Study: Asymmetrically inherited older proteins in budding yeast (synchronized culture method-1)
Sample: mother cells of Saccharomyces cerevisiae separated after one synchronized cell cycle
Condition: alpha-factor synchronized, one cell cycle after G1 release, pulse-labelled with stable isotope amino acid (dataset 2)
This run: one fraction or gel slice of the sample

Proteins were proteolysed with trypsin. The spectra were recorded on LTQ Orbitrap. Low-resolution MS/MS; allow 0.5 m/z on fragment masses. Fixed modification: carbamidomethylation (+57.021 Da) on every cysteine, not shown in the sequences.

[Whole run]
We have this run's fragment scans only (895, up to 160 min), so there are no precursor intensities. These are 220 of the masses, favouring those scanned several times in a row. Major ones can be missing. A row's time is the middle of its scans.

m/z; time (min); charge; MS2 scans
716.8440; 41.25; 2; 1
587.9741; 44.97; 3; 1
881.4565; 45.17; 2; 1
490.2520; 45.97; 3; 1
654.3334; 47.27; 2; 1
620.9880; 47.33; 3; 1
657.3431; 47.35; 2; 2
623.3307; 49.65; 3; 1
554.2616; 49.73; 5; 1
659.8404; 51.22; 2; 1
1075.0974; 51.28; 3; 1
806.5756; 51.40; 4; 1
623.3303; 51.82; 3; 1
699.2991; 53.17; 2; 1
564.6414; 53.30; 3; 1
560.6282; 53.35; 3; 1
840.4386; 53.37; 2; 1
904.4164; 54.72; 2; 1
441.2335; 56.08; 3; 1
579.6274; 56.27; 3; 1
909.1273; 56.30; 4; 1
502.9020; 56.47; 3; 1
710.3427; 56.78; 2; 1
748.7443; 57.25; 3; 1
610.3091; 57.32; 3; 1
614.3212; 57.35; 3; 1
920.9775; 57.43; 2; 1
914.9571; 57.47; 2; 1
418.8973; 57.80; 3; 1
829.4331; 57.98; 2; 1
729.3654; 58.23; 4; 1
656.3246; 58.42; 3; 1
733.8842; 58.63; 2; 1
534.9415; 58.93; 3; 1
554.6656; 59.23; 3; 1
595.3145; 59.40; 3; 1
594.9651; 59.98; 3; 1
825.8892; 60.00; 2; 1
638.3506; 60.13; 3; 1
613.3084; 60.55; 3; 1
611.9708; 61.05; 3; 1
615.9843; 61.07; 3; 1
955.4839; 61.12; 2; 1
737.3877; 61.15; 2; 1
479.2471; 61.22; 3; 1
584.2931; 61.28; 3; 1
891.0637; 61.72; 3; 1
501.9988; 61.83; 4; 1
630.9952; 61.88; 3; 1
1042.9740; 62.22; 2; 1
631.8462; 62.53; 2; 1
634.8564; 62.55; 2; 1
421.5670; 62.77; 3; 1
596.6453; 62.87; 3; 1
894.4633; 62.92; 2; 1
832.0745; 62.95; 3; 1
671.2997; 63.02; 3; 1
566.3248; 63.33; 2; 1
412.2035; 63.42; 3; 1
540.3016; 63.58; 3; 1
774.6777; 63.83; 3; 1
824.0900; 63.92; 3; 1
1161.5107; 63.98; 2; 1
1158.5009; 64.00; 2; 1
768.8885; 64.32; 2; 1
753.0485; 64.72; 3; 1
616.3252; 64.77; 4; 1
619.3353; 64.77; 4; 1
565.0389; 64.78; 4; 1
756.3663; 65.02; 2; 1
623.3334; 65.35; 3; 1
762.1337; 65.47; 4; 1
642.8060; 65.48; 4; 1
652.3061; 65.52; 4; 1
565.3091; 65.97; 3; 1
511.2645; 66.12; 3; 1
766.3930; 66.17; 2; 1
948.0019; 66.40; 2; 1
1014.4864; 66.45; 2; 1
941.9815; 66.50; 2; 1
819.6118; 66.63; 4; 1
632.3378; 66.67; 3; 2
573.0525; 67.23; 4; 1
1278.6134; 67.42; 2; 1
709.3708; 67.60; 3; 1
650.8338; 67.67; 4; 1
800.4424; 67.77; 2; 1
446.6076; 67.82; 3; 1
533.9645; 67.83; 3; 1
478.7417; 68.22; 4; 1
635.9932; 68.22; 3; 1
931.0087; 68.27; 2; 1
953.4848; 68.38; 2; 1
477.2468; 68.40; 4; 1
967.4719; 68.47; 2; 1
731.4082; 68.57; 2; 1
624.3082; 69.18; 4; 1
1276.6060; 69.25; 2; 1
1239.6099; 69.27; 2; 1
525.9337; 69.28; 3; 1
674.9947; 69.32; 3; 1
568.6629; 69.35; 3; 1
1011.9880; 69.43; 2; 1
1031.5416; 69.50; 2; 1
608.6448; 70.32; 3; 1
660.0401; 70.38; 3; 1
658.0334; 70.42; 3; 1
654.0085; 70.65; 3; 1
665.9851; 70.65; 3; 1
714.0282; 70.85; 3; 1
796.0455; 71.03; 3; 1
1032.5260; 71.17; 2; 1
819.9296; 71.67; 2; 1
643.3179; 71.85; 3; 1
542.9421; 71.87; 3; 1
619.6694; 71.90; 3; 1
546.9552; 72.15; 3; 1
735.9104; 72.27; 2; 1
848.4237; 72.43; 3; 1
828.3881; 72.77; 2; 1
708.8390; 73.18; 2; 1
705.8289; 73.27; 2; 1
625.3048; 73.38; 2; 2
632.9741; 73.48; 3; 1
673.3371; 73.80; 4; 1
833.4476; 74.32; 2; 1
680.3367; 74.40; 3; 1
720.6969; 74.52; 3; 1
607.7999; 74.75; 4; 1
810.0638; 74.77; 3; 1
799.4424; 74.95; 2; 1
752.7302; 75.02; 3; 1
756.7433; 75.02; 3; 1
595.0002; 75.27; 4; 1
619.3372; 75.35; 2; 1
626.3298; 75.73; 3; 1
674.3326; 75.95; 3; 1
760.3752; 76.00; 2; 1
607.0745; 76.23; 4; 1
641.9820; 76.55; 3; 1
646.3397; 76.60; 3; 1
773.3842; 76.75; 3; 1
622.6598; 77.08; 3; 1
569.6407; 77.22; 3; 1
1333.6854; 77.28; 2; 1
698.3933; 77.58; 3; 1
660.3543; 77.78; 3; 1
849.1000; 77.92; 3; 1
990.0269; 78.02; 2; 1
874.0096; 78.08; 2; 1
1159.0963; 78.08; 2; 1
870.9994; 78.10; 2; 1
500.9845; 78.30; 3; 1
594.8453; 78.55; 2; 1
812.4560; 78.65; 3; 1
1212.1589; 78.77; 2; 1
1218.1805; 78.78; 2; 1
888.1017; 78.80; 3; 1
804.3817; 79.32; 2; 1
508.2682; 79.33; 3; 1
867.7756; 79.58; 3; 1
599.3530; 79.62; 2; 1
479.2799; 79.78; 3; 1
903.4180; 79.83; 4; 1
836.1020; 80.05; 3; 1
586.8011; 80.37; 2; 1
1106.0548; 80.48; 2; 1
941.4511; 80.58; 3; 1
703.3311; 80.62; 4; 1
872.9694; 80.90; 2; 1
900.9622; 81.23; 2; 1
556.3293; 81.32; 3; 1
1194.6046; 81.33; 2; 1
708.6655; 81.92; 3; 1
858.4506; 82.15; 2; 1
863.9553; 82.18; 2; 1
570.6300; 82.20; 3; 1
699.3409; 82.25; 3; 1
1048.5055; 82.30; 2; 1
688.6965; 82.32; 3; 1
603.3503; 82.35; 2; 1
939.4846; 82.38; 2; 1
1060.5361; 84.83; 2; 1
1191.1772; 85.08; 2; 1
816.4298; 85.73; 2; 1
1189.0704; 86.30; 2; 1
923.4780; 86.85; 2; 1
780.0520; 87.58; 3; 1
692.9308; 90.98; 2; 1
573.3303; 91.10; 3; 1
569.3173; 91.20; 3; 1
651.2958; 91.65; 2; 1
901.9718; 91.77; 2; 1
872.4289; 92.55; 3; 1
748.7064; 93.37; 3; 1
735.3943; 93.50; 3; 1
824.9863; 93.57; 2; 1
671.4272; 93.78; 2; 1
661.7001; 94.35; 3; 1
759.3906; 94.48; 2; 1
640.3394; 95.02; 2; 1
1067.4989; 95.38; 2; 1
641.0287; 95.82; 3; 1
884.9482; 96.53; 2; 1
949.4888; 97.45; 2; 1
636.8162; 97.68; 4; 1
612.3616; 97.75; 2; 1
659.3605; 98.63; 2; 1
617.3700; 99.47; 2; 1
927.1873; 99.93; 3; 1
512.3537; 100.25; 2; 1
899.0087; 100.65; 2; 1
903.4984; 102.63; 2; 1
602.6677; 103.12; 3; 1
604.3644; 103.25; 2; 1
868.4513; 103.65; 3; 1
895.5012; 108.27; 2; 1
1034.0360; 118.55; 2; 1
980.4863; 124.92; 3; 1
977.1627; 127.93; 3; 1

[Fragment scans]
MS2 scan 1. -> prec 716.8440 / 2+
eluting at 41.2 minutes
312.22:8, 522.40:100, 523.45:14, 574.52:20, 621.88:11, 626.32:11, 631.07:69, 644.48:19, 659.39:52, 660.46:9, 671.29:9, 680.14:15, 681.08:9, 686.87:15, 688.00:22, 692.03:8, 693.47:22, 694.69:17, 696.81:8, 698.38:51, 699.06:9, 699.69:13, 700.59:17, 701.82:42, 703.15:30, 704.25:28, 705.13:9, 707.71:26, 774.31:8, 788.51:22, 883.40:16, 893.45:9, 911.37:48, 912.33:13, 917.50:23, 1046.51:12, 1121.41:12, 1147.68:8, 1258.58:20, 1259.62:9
Proposed peptide: GDITEEEHPIHR
ID confidence: confident, 99%
Explained peaks: y2 at 312.22, y4 at 522.40, y5 at 659.39, y6 at 788.51, y7 at 917.50, y8 at 1046.51, y9 at 1147.68, y9 2+ at 574.52, y10 2+ at 631.07, b7 at 774.31, b8 at 911.37, b10 at 1121.41, b11 at 1258.58, b8-H2O at 893.45, a8 at 883.40, precursor-H2O 2+ at 707.71, y4 isotope at 523.45, y5 isotope at 660.46, b8 isotope at 912.33, b11 isotope at 1259.62

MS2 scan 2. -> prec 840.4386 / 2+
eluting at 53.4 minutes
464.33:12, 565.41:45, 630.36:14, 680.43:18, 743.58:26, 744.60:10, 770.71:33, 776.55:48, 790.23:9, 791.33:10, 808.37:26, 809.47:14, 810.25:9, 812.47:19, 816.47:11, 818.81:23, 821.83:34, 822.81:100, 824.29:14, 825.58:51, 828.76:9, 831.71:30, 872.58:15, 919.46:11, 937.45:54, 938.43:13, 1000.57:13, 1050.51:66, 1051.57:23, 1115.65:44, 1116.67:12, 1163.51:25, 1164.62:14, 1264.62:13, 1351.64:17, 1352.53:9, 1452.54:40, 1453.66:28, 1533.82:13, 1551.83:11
Proposed peptide: KVTSTLLEQDTSTEK
ID confidence: confident, 99%
Explained peaks: y4 at 464.33, y5 at 565.41, y6 at 680.43, y7 at 808.37, y8 at 937.45, y9 at 1050.51, y10 at 1163.51, y11 at 1264.62, y12 at 1351.64, y13 at 1452.54, y14 at 1551.83, y14 2+ at 776.55, b6 at 630.36, b7 at 743.58, b8 at 872.58, b9 at 1000.57, b10 at 1115.65, b14 at 1533.82, y7-NH3 at 791.33, y8-H2O at 919.46, precursor-H2O 2+ at 831.71, b7 isotope at 744.60, y7 isotope at 809.47, y8 isotope at 938.43, y9 isotope at 1051.57, b10 isotope at 1116.67, y10 isotope at 1164.62, y12 isotope at 1352.53, y13 isotope at 1453.66

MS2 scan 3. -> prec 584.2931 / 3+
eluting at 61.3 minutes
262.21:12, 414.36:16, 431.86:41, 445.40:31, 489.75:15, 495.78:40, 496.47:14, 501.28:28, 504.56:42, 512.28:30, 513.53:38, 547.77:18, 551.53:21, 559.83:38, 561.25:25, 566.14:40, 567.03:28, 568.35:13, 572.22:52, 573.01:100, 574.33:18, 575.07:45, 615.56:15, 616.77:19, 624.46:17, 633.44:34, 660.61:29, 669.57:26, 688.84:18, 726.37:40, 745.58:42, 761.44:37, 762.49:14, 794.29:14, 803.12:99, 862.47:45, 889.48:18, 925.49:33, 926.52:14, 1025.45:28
Proposed peptide: KWVSPQYTQEEIDK
ID confidence: confident, 99%
Explained peaks: y2 at 262.21, y5 at 633.44, y6 at 761.44, y7 at 862.47, y7 2+ at 431.86, y8 at 1025.45, y8 2+ at 513.53, y11 2+ at 669.57, b3 at 414.36, b4 at 501.28, b6 at 726.37, b7 at 889.48, b7 2+ at 445.40, b8 2+ at 495.78, b9 2+ at 559.83, b10 2+ at 624.46, b11 2+ at 688.84, b12 2+ at 745.58, b13 2+ at 803.12, y9-H2O 2+ at 568.35, b10-H2O 2+ at 615.56, y6 isotope at 762.49

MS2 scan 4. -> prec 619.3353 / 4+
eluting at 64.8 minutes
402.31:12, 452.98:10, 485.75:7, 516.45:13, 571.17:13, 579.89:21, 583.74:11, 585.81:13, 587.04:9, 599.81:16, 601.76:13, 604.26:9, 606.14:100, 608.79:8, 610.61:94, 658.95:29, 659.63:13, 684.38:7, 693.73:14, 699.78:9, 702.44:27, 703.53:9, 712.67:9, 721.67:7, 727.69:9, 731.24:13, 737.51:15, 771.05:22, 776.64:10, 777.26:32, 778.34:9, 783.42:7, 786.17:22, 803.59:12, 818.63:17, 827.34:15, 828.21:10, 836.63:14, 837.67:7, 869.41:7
Proposed peptide: ETDK[Label:13C(6)]EVVLTHPADETTSVHILK[Label:13C(6)]
ID confidence: confident, 99%
Explained peaks: y4 at 516.45, y6 at 702.44, y7 at 803.59, y8 2+ at 452.98, y11 2+ at 610.61, y12 2+ at 658.95, y13 2+ at 727.69, b10 2+ at 579.89, b13 2+ at 721.67, b14 2+ at 786.17, b15 2+ at 836.63, y6-H2O at 684.38, y6 isotope at 703.53

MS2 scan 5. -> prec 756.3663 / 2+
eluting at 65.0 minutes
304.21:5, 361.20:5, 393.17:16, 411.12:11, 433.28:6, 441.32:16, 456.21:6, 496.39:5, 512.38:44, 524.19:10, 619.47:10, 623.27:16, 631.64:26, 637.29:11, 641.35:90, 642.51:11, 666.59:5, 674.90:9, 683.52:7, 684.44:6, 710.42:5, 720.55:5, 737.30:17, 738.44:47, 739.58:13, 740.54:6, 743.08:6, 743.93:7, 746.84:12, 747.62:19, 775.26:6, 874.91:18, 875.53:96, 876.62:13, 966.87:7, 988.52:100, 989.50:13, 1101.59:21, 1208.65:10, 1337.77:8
Proposed peptide: YSCIILDEAHER[Label:13C(6)]
ID confidence: confident, 99%
Explained peaks: y7 at 875.53, y8 at 988.52, y9 at 1101.59, y10 2+ at 631.64, y11 2+ at 674.90, b3 at 411.12, b4 at 524.19, b5 at 637.29, b3-H2O at 393.17, precursor-H2O 2+ at 747.62, y7 isotope at 876.62, y8 isotope at 989.50

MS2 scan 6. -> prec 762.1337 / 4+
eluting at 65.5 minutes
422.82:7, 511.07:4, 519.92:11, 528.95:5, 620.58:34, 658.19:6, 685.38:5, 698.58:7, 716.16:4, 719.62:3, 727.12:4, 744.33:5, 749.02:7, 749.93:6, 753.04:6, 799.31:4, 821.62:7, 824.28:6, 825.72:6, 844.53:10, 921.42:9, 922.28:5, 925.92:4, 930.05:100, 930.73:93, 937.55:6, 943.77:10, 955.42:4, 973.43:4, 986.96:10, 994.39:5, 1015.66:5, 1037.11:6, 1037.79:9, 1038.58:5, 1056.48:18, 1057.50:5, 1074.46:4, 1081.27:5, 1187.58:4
Proposed peptide: SPSGNEINSSTIPDNHPVLNKPALESEAK
ID confidence: fairly confident, 90%
Explained peaks: y8 at 844.53, y8 2+ at 422.82, y13 2+ at 698.58, y17 2+ at 930.05, y17 3+ at 620.58, y19 2+ at 1037.11, b7 at 685.38, b8 at 799.31, b10 at 973.43, b11 at 1074.46, b12 at 1187.58, b20 2+ at 1037.79, b27 3+ at 943.77, b11-H2O at 1056.48, y17-H2O 2+ or y17-NH3 2+ at 921.42, y18 2+ or y28 3+ at 986.96

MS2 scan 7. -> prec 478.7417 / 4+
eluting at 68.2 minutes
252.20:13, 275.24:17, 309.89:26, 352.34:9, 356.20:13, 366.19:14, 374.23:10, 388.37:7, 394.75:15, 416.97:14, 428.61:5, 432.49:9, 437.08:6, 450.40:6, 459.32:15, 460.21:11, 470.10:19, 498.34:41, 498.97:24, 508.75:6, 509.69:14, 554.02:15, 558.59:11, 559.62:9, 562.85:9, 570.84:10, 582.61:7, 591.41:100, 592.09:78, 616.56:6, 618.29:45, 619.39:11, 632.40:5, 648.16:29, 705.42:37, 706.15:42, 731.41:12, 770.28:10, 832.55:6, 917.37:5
Proposed peptide: HHVEDLGEYSEDLLKK
ID confidence: confident, 99%
Explained peaks: y2 at 275.24, y3 at 388.37, y5 at 616.56, y7 at 832.55, y7 2+ at 416.97, y8 2+ at 498.34, y9 2+ at 562.85, y10 2+ at 591.41, y11 2+ at 648.16, y12 2+ at 705.42, b3 at 374.23, b4 2+ at 252.20, b5 at 618.29, b5 2+ at 309.89, b6 at 731.41, b6 2+ at 366.19, b8 at 917.37, b8 2+ at 459.32, b12 2+ at 706.15, y9-H2O 2+ at 554.02, b3-H2O at 356.20, b8-H2O 2+ at 450.40, b7 2+ or y10 3+ at 394.75, y13 2+ or b7-H2O at 770.28, b5 isotope at 619.39

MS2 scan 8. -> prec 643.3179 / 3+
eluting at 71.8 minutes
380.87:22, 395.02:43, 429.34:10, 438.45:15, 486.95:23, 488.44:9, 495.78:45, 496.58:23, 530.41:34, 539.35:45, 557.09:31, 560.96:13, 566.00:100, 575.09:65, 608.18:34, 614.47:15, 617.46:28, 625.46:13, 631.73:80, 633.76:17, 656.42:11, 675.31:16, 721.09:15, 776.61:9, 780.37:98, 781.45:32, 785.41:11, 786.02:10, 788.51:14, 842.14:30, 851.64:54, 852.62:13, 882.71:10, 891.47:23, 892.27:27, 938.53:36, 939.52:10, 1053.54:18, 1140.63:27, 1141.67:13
Proposed peptide: ATDHHLLSDSAYEELVK
ID confidence: confident, 99%
Explained peaks: y4 at 488.44, y5 at 617.46, y6 at 780.37, y7 at 851.64, y8 at 938.53, y9 at 1053.54, y10 at 1140.63, b6 at 675.31, b7 at 788.51, b7 2+ at 395.02, b8 2+ at 438.45, b9 2+ at 495.78, b10 2+ at 539.35, b11 2+ at 575.09, b12 2+ at 656.42, b13 2+ at 721.09, b14 2+ at 785.41, b15 2+ at 842.14, b16 2+ at 891.47, b8-H2O 2+ at 429.34, b9-H2O 2+ at 486.95, b10-H2O 2+ at 530.41, b11-H2O 2+ at 566.00, b14-H2O 2+ at 776.61, b16-H2O 2+ at 882.71, y6 isotope at 781.45, y7 isotope at 852.62, y8 isotope at 939.52, y10 isotope at 1141.67

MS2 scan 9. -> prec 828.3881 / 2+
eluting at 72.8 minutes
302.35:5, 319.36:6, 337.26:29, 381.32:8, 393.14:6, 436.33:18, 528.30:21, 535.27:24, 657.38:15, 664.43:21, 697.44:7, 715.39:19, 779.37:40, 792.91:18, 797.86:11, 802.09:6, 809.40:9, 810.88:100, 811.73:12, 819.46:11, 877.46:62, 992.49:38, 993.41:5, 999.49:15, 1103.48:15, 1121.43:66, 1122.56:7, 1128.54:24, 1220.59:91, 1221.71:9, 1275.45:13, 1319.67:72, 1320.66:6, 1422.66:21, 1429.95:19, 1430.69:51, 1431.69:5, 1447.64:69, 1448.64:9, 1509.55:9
Proposed peptide: AHQVVEDGYEFFSK
ID confidence: confident, 99%
Explained peaks: y3 at 381.32, y4 at 528.30, y5 at 657.38, y7 at 877.46, y8 at 992.49, y9 at 1121.43, y10 at 1220.59, y11 at 1319.67, y12 at 1447.64, y13 2+ at 792.91, b3 at 337.26, b4 at 436.33, b5 at 535.27, b6 at 664.43, b7 at 779.37, b9 at 999.49, b10 at 1128.54, b12 at 1422.66, y9-H2O at 1103.48, y12-NH3 at 1430.69, y12-H2O 2+ at 715.39, b3-H2O at 319.36, precursor-H2O 2+ at 819.46, y8 isotope at 993.41, y9 isotope at 1122.56, y10 isotope at 1221.71, y11 isotope at 1320.66, y12-NH3 isotope at 1431.69, y12 isotope at 1448.64

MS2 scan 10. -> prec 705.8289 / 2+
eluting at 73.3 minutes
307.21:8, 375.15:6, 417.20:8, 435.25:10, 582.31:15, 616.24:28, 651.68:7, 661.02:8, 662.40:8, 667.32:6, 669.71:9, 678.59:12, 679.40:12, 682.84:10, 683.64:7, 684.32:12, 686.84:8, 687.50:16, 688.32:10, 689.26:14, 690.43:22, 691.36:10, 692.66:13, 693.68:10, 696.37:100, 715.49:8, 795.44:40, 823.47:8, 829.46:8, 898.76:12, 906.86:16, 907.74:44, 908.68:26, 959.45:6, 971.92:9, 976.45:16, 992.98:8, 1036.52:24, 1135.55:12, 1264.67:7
Proposed peptide: DCVQLVNFQCK
ID confidence: confident, 99%
Explained peaks: y2 at 307.21, y3 at 435.25, y4 at 582.31, y5 at 696.37, y6 at 795.44, y8 at 1036.52, y9 at 1135.55, b3 at 375.15, b5 at 616.24, b6 at 715.49, b7 at 829.46, b8 at 976.45, b10 at 1264.67, y3-H2O at 417.20, b8-NH3 at 959.45

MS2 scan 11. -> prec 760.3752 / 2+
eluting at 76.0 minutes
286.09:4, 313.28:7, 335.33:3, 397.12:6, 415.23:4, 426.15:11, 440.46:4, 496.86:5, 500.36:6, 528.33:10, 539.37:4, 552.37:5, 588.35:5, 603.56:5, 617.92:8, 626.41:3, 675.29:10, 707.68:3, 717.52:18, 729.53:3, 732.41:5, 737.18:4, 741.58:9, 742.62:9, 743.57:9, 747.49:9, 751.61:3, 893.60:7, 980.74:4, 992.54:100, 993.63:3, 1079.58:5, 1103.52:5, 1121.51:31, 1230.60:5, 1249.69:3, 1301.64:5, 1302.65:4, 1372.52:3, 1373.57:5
Proposed peptide: GLDIEPYEFTHAK
ID confidence: confident, 99%
Explained peaks: y5 at 603.56, y6 at 732.41, y8 at 992.54, y8 2+ at 496.86, y9 at 1121.51, y10 2+ at 617.92, y11 2+ at 675.29, b3 at 286.09, b5 at 528.33, b11 at 1302.65, b12 at 1373.57, y9-H2O at 1103.52, y9-H2O 2+ at 552.37, a5 at 500.36, precursor-H2O 2+ at 751.61, y8 isotope at 993.63

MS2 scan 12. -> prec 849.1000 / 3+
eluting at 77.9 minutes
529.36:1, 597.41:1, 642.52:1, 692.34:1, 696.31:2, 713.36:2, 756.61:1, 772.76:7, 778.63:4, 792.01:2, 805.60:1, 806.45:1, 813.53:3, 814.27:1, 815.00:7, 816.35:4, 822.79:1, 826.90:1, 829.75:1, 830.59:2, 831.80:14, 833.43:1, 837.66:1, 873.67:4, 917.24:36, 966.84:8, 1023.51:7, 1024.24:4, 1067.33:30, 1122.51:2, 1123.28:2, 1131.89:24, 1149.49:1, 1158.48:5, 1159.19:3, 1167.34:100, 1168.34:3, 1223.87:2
Proposed peptide: VLAESNVSYAEESSSHNVLLLQR
ID confidence: confident, 99%
Explained peaks: y14 2+ at 792.01, y15 2+ at 873.67, y16 2+ at 917.24, y17 2+ at 966.84, y18 2+ at 1023.51, y19 2+ at 1067.33, y20 2+ at 1131.89, y21 2+ at 1167.34, y21 3+ at 778.63, y22 2+ at 1223.87, y22 3+ at 816.35, b7 at 713.36, b7-NH3 at 696.31

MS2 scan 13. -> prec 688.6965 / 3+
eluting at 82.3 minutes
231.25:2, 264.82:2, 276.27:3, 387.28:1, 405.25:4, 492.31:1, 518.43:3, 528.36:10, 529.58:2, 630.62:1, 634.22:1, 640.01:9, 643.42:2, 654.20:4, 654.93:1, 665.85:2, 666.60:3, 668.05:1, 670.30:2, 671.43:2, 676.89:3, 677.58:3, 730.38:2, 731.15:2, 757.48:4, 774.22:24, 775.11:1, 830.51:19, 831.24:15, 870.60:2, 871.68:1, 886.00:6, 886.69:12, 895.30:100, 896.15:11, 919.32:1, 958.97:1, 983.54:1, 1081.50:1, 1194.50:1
Proposed peptide: FKEISEAFEILNDPQKR
ID confidence: confident, 99%
Explained peaks: y4 at 528.36, y5 at 643.42, y6 at 757.48, y7 at 870.60, y11 2+ at 665.85, y13 2+ at 774.22, y14 2+ at 830.51, y15 2+ at 895.30, y16 3+ at 640.01, b2 at 276.27, b3 at 405.25, b4 at 518.43, y15-H2O 2+ at 886.00, y15-NH3 2+ at 886.69, y7 isotope at 871.68

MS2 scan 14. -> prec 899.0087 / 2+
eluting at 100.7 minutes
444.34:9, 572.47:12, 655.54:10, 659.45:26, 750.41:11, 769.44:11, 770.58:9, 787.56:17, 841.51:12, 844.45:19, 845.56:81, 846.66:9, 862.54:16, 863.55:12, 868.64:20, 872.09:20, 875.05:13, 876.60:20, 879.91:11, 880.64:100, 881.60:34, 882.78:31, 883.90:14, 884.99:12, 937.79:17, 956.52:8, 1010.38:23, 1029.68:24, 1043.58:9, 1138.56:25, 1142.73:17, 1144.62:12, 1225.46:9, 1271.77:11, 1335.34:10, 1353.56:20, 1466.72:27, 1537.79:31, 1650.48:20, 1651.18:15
Proposed peptide: NVQALEIELQSQLALK
ID confidence: confident, 99%
Explained peaks: y4 at 444.34, y5 at 572.47, y6 at 659.45, y7 at 787.56, y9 at 1029.68, y10 at 1142.73, y11 at 1271.77, b6 at 655.54, b9 at 1010.38, b10 at 1138.56, b11 at 1225.46, b12 at 1353.56, b13 at 1466.72, b14 at 1537.79, y7-H2O at 769.44, b7-H2O at 750.41

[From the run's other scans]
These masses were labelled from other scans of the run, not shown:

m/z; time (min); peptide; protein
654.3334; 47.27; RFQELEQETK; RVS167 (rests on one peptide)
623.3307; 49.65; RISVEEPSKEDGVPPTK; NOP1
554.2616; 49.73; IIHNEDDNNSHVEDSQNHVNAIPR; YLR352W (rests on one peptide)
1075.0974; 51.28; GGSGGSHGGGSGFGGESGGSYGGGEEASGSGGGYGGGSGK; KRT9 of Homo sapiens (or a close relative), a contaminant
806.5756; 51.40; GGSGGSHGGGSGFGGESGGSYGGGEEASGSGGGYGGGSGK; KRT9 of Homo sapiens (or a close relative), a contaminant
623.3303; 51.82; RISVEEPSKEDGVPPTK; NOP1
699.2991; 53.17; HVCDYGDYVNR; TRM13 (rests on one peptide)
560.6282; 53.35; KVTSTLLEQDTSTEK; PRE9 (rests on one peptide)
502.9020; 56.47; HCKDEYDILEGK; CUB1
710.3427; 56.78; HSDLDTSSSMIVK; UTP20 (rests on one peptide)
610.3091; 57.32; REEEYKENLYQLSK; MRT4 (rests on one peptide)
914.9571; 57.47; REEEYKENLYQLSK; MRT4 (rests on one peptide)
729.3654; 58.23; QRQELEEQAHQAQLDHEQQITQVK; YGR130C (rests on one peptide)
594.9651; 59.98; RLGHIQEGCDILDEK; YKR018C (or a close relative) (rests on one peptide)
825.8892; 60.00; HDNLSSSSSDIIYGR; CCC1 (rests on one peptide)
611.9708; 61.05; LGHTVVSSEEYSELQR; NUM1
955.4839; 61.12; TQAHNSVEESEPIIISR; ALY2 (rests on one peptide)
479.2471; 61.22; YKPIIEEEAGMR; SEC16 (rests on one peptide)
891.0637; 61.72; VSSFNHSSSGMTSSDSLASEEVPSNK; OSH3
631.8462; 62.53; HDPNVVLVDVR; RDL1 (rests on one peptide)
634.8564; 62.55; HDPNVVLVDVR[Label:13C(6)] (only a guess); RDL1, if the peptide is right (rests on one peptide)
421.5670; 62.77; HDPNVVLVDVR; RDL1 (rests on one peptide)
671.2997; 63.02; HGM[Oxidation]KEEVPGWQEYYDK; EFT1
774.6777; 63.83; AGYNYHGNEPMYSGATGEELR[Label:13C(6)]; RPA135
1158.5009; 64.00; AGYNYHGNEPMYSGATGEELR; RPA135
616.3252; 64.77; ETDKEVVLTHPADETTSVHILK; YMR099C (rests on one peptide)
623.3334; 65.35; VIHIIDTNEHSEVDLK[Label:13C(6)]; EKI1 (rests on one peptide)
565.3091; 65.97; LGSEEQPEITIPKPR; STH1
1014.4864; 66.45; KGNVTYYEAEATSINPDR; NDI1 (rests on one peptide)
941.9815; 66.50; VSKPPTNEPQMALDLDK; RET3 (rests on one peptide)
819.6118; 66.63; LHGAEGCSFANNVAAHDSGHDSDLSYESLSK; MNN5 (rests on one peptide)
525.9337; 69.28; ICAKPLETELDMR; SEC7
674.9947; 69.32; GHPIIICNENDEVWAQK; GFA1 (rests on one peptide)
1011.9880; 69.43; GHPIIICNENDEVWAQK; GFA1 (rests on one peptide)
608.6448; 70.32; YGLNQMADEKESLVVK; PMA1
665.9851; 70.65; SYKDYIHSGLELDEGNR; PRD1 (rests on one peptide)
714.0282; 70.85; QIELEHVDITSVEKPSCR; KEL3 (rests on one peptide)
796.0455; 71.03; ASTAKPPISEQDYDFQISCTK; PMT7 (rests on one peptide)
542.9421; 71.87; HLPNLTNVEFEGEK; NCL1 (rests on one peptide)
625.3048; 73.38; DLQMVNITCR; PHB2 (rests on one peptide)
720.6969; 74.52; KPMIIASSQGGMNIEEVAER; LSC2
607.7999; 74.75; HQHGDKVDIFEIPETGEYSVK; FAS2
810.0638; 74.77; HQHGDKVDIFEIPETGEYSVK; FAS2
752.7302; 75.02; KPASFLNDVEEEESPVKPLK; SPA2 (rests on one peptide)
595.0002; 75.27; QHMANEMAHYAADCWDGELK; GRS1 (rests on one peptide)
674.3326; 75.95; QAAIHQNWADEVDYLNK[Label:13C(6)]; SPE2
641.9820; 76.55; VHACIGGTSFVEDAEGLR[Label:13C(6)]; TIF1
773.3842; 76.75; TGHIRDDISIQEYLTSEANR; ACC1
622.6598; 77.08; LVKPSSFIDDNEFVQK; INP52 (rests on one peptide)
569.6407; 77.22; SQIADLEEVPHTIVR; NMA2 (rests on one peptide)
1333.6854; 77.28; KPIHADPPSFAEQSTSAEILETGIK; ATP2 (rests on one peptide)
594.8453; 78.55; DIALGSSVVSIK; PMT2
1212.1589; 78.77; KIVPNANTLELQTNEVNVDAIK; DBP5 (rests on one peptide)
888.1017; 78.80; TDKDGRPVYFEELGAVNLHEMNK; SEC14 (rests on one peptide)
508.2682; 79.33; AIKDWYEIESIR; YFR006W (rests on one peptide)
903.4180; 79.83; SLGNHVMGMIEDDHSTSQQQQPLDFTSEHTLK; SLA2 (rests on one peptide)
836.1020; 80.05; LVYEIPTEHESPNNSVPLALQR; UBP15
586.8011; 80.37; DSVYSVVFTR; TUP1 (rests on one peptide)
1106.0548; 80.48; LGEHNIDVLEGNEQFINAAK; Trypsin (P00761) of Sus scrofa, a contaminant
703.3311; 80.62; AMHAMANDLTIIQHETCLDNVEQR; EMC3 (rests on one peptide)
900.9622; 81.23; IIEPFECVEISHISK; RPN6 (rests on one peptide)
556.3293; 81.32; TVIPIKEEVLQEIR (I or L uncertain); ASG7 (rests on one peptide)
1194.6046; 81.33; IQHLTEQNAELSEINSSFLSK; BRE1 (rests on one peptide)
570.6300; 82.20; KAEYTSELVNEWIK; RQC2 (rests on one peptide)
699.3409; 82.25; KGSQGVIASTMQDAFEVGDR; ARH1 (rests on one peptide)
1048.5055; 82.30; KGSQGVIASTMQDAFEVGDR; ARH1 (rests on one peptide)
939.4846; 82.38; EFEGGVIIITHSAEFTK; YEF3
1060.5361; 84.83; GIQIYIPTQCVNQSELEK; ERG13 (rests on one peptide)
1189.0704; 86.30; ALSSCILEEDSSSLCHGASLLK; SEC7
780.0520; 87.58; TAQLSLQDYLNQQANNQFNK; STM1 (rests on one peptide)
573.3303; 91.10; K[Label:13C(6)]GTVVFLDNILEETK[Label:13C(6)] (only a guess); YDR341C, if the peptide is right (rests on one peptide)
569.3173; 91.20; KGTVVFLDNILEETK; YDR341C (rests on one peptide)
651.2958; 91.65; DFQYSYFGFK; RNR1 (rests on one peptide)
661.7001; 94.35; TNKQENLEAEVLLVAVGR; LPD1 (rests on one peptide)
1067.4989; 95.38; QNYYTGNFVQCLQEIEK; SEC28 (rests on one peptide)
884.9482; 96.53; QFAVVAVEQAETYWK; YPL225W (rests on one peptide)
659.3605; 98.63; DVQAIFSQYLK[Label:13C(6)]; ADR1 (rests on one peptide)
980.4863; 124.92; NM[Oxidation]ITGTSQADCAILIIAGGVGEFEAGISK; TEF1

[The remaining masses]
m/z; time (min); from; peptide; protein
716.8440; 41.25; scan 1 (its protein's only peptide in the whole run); GDITEEEHPIHR; PUF6 (rests on one peptide)
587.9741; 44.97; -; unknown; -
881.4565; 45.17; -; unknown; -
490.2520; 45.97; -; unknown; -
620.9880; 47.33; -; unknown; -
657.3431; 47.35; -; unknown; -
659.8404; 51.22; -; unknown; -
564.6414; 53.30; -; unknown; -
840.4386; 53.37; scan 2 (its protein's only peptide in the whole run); KVTSTLLEQDTSTEK; PRE9 (rests on one peptide)
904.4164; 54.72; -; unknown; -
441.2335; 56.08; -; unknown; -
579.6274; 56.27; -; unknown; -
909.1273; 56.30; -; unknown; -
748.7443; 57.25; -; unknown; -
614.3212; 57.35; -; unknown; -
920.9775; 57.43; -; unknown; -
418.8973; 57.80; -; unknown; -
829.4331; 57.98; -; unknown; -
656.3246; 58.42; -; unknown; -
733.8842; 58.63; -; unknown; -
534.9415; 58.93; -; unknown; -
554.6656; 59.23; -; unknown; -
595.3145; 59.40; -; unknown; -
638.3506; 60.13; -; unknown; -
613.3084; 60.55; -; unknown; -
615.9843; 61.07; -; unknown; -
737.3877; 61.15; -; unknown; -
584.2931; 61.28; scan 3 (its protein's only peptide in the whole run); KWVSPQYTQEEIDK; APN1 (rests on one peptide)
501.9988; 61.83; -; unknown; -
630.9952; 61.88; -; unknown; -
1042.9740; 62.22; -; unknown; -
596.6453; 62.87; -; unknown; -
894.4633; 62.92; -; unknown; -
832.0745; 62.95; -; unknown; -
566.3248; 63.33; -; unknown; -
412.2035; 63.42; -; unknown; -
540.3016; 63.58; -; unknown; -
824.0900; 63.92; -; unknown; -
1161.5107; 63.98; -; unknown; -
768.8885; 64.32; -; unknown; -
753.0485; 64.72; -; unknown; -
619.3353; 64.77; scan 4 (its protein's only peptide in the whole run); ETDK[Label:13C(6)]EVVLTHPADETTSVHILK[Label:13C(6)]; YMR099C (rests on one peptide)
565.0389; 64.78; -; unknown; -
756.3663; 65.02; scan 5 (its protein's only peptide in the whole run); YSCIILDEAHER[Label:13C(6)]; PRP43 (rests on one peptide)
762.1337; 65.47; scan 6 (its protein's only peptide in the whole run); SPSGNEINSSTIPDNHPVLNKPALESEAK; PTA1 (rests on one peptide)
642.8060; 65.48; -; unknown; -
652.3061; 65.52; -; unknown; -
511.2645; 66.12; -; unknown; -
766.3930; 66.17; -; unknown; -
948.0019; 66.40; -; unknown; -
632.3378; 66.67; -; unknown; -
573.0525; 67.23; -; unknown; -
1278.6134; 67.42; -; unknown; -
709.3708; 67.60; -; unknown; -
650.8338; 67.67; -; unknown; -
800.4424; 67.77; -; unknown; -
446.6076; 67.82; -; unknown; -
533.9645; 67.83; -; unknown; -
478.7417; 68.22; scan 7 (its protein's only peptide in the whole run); HHVEDLGEYSEDLLKK; MTD1 (rests on one peptide)
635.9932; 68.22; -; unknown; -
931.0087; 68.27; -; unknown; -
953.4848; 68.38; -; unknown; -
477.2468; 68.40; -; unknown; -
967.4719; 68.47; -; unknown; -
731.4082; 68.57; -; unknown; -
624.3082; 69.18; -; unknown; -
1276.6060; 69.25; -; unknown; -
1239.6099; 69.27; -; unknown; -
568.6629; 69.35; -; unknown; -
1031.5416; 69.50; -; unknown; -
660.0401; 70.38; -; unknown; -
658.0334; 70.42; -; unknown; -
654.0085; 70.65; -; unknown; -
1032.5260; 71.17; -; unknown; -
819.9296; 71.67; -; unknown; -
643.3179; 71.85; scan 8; ATDHHLLSDSAYEELVK; NUM1
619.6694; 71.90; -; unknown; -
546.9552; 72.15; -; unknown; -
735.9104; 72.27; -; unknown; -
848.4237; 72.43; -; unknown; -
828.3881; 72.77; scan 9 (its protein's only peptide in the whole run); AHQVVEDGYEFFSK; GLC7 (rests on one peptide)
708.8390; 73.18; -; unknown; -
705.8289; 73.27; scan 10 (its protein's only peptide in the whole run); DCVQLVNFQCK; POL30 (rests on one peptide)
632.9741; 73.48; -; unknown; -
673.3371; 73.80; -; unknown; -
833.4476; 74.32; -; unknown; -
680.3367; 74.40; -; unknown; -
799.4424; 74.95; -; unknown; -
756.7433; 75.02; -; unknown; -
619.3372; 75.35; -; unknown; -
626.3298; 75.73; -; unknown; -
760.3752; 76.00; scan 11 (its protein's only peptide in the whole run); GLDIEPYEFTHAK; CAP1 (rests on one peptide)
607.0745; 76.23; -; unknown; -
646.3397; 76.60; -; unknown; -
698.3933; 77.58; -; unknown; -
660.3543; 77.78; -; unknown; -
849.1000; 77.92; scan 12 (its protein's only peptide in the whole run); VLAESNVSYAEESSSHNVLLLQR; RRP12 (rests on one peptide)
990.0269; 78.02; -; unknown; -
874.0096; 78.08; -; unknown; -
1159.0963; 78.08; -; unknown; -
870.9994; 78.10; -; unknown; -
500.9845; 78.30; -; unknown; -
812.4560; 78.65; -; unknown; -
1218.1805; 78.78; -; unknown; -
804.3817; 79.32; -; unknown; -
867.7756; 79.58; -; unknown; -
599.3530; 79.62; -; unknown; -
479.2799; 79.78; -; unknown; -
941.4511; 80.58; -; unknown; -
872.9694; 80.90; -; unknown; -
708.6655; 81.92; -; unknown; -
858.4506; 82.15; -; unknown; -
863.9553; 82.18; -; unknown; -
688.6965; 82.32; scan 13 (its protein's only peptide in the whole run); FKEISEAFEILNDPQKR; SIS1 (rests on one peptide)
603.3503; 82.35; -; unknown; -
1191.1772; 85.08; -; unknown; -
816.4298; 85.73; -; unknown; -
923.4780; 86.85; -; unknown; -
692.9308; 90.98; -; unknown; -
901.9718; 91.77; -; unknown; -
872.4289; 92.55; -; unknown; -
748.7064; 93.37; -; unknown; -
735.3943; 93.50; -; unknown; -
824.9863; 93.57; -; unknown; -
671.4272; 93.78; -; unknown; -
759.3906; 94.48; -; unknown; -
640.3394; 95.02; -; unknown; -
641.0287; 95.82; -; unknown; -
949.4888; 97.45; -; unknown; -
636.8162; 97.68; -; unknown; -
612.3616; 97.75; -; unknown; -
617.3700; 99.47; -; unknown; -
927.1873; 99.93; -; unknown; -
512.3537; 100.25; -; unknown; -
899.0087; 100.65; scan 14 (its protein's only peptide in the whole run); NVQALEIELQSQLALK; KRT10 of Homo sapiens (or a close relative), a contaminant (rests on one peptide)
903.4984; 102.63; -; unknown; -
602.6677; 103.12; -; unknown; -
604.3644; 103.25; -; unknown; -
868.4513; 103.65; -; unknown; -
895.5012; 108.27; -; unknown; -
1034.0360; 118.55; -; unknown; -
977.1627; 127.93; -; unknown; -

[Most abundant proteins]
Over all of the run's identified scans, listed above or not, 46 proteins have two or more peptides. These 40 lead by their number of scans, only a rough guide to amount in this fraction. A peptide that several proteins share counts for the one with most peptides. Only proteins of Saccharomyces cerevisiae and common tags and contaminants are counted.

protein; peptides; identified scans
Elongation factor 1-alpha (TEF1, P02994); 3; 55
Glyceraldehyde-3-phosphate dehydrogenase 3 (TDH3, P00359); 4; 31
Phosphoglycerate kinase (PGK1, P00560); 2; 14
Elongation factor 2 (EFT1, P32324); 5; 12
Keratin, type I cytoskeletal 9 (KRT9, P35527, Homo sapiens), a common contaminant; 3; 9
Fatty acid synthase subunit alpha (FAS2, P19097); 3; 8
Adenosylhomocysteinase (SAH1, P39954); 3; 8
Pyruvate decarboxylase isozyme 1 (PDC1, P06169); 3; 7
Elongation factor 3A (YEF3, P16521); 2; 6
Nuclear migration protein NUM1 (NUM1, Q00402); 4; 5
ATP-dependent RNA helicase eIF4A (TIF1, P10081); 2; 5
rRNA 2'-O-methyltransferase fibrillarin (NOP1, P15646); 2; 5
Small ribosomal subunit protein uS8A (RPS22A, P0C0W1) (or a close relative); 3; 4
Magnesium-activated aldehyde dehydrogenase, cytosolic (ALD6, P54115); 3; 4
Keratin, type II cytoskeletal 2 epidermal (KRT2, P35908, Homo sapiens), a common contaminant; 3; 4
Hexokinase-1 (HXK1, P04806); 2; 4
Glycine dehydrogenase (decarboxylating), mitochondrial (GCV2, P49095); 3; 3
Heat shock protein homolog SSE1 (SSE1, P32589); 3; 3
Pyruvate kinase 1 (CDC19, P00549); 3; 3
Enolase 2 (ENO2, P00925); 3; 3
Acetyl-CoA carboxylase (ACC1, Q00955); 2; 3
N-terminal acetyltransferase A complex subunit NAT1 (NAT1, P12945); 2; 3
Plasma membrane ATPase 1 (PMA1, P05030); 2; 3
Small ribosomal subunit protein eS12 (RPS12, P48589); 2; 3
Succinate--CoA ligase [ADP-forming] subunit beta, mitochondrial (LSC2, P53312); 2; 3
GPI transamidase component GAA1 (GAA1, P39012); 2; 3
Fimbrin (SAC6, P32599); 2; 3
Alcohol dehydrogenase 1 (ADH1, P00330); 2; 3
cAMP-dependent protein kinase regulatory subunit (BCY1, P07278); 2; 3
Homoserine dehydrogenase (HOM6, P31116); 2; 3
DNA-directed RNA polymerase I subunit RPA135 (RPA135, P22138); 2; 3
Trypsin (P00761, Sus scrofa), a common contaminant; 2; 3
S-adenosylmethionine synthase 2 (SAM2, P19358) (or a close relative); 2; 2
Elongation factor 1-beta (EFB1, P32471); 2; 2
Oxysterol-binding protein homolog 3 (OSH3, P38713); 2; 2
Dolichyl-phosphate-mannose--protein mannosyltransferase 2 (PMT2, P31382); 2; 2
Small ribosomal subunit protein eS1B (RPS1B, P23248); 2; 2
Cu(2+) suppressing and bleomycin sensitive protein 1 (CUB1, Q08977); 2; 2
Tryptophan synthase (TRP5, P00931); 2; 2
Large ribosomal subunit protein uL3 (RPL3, P14126); 2; 2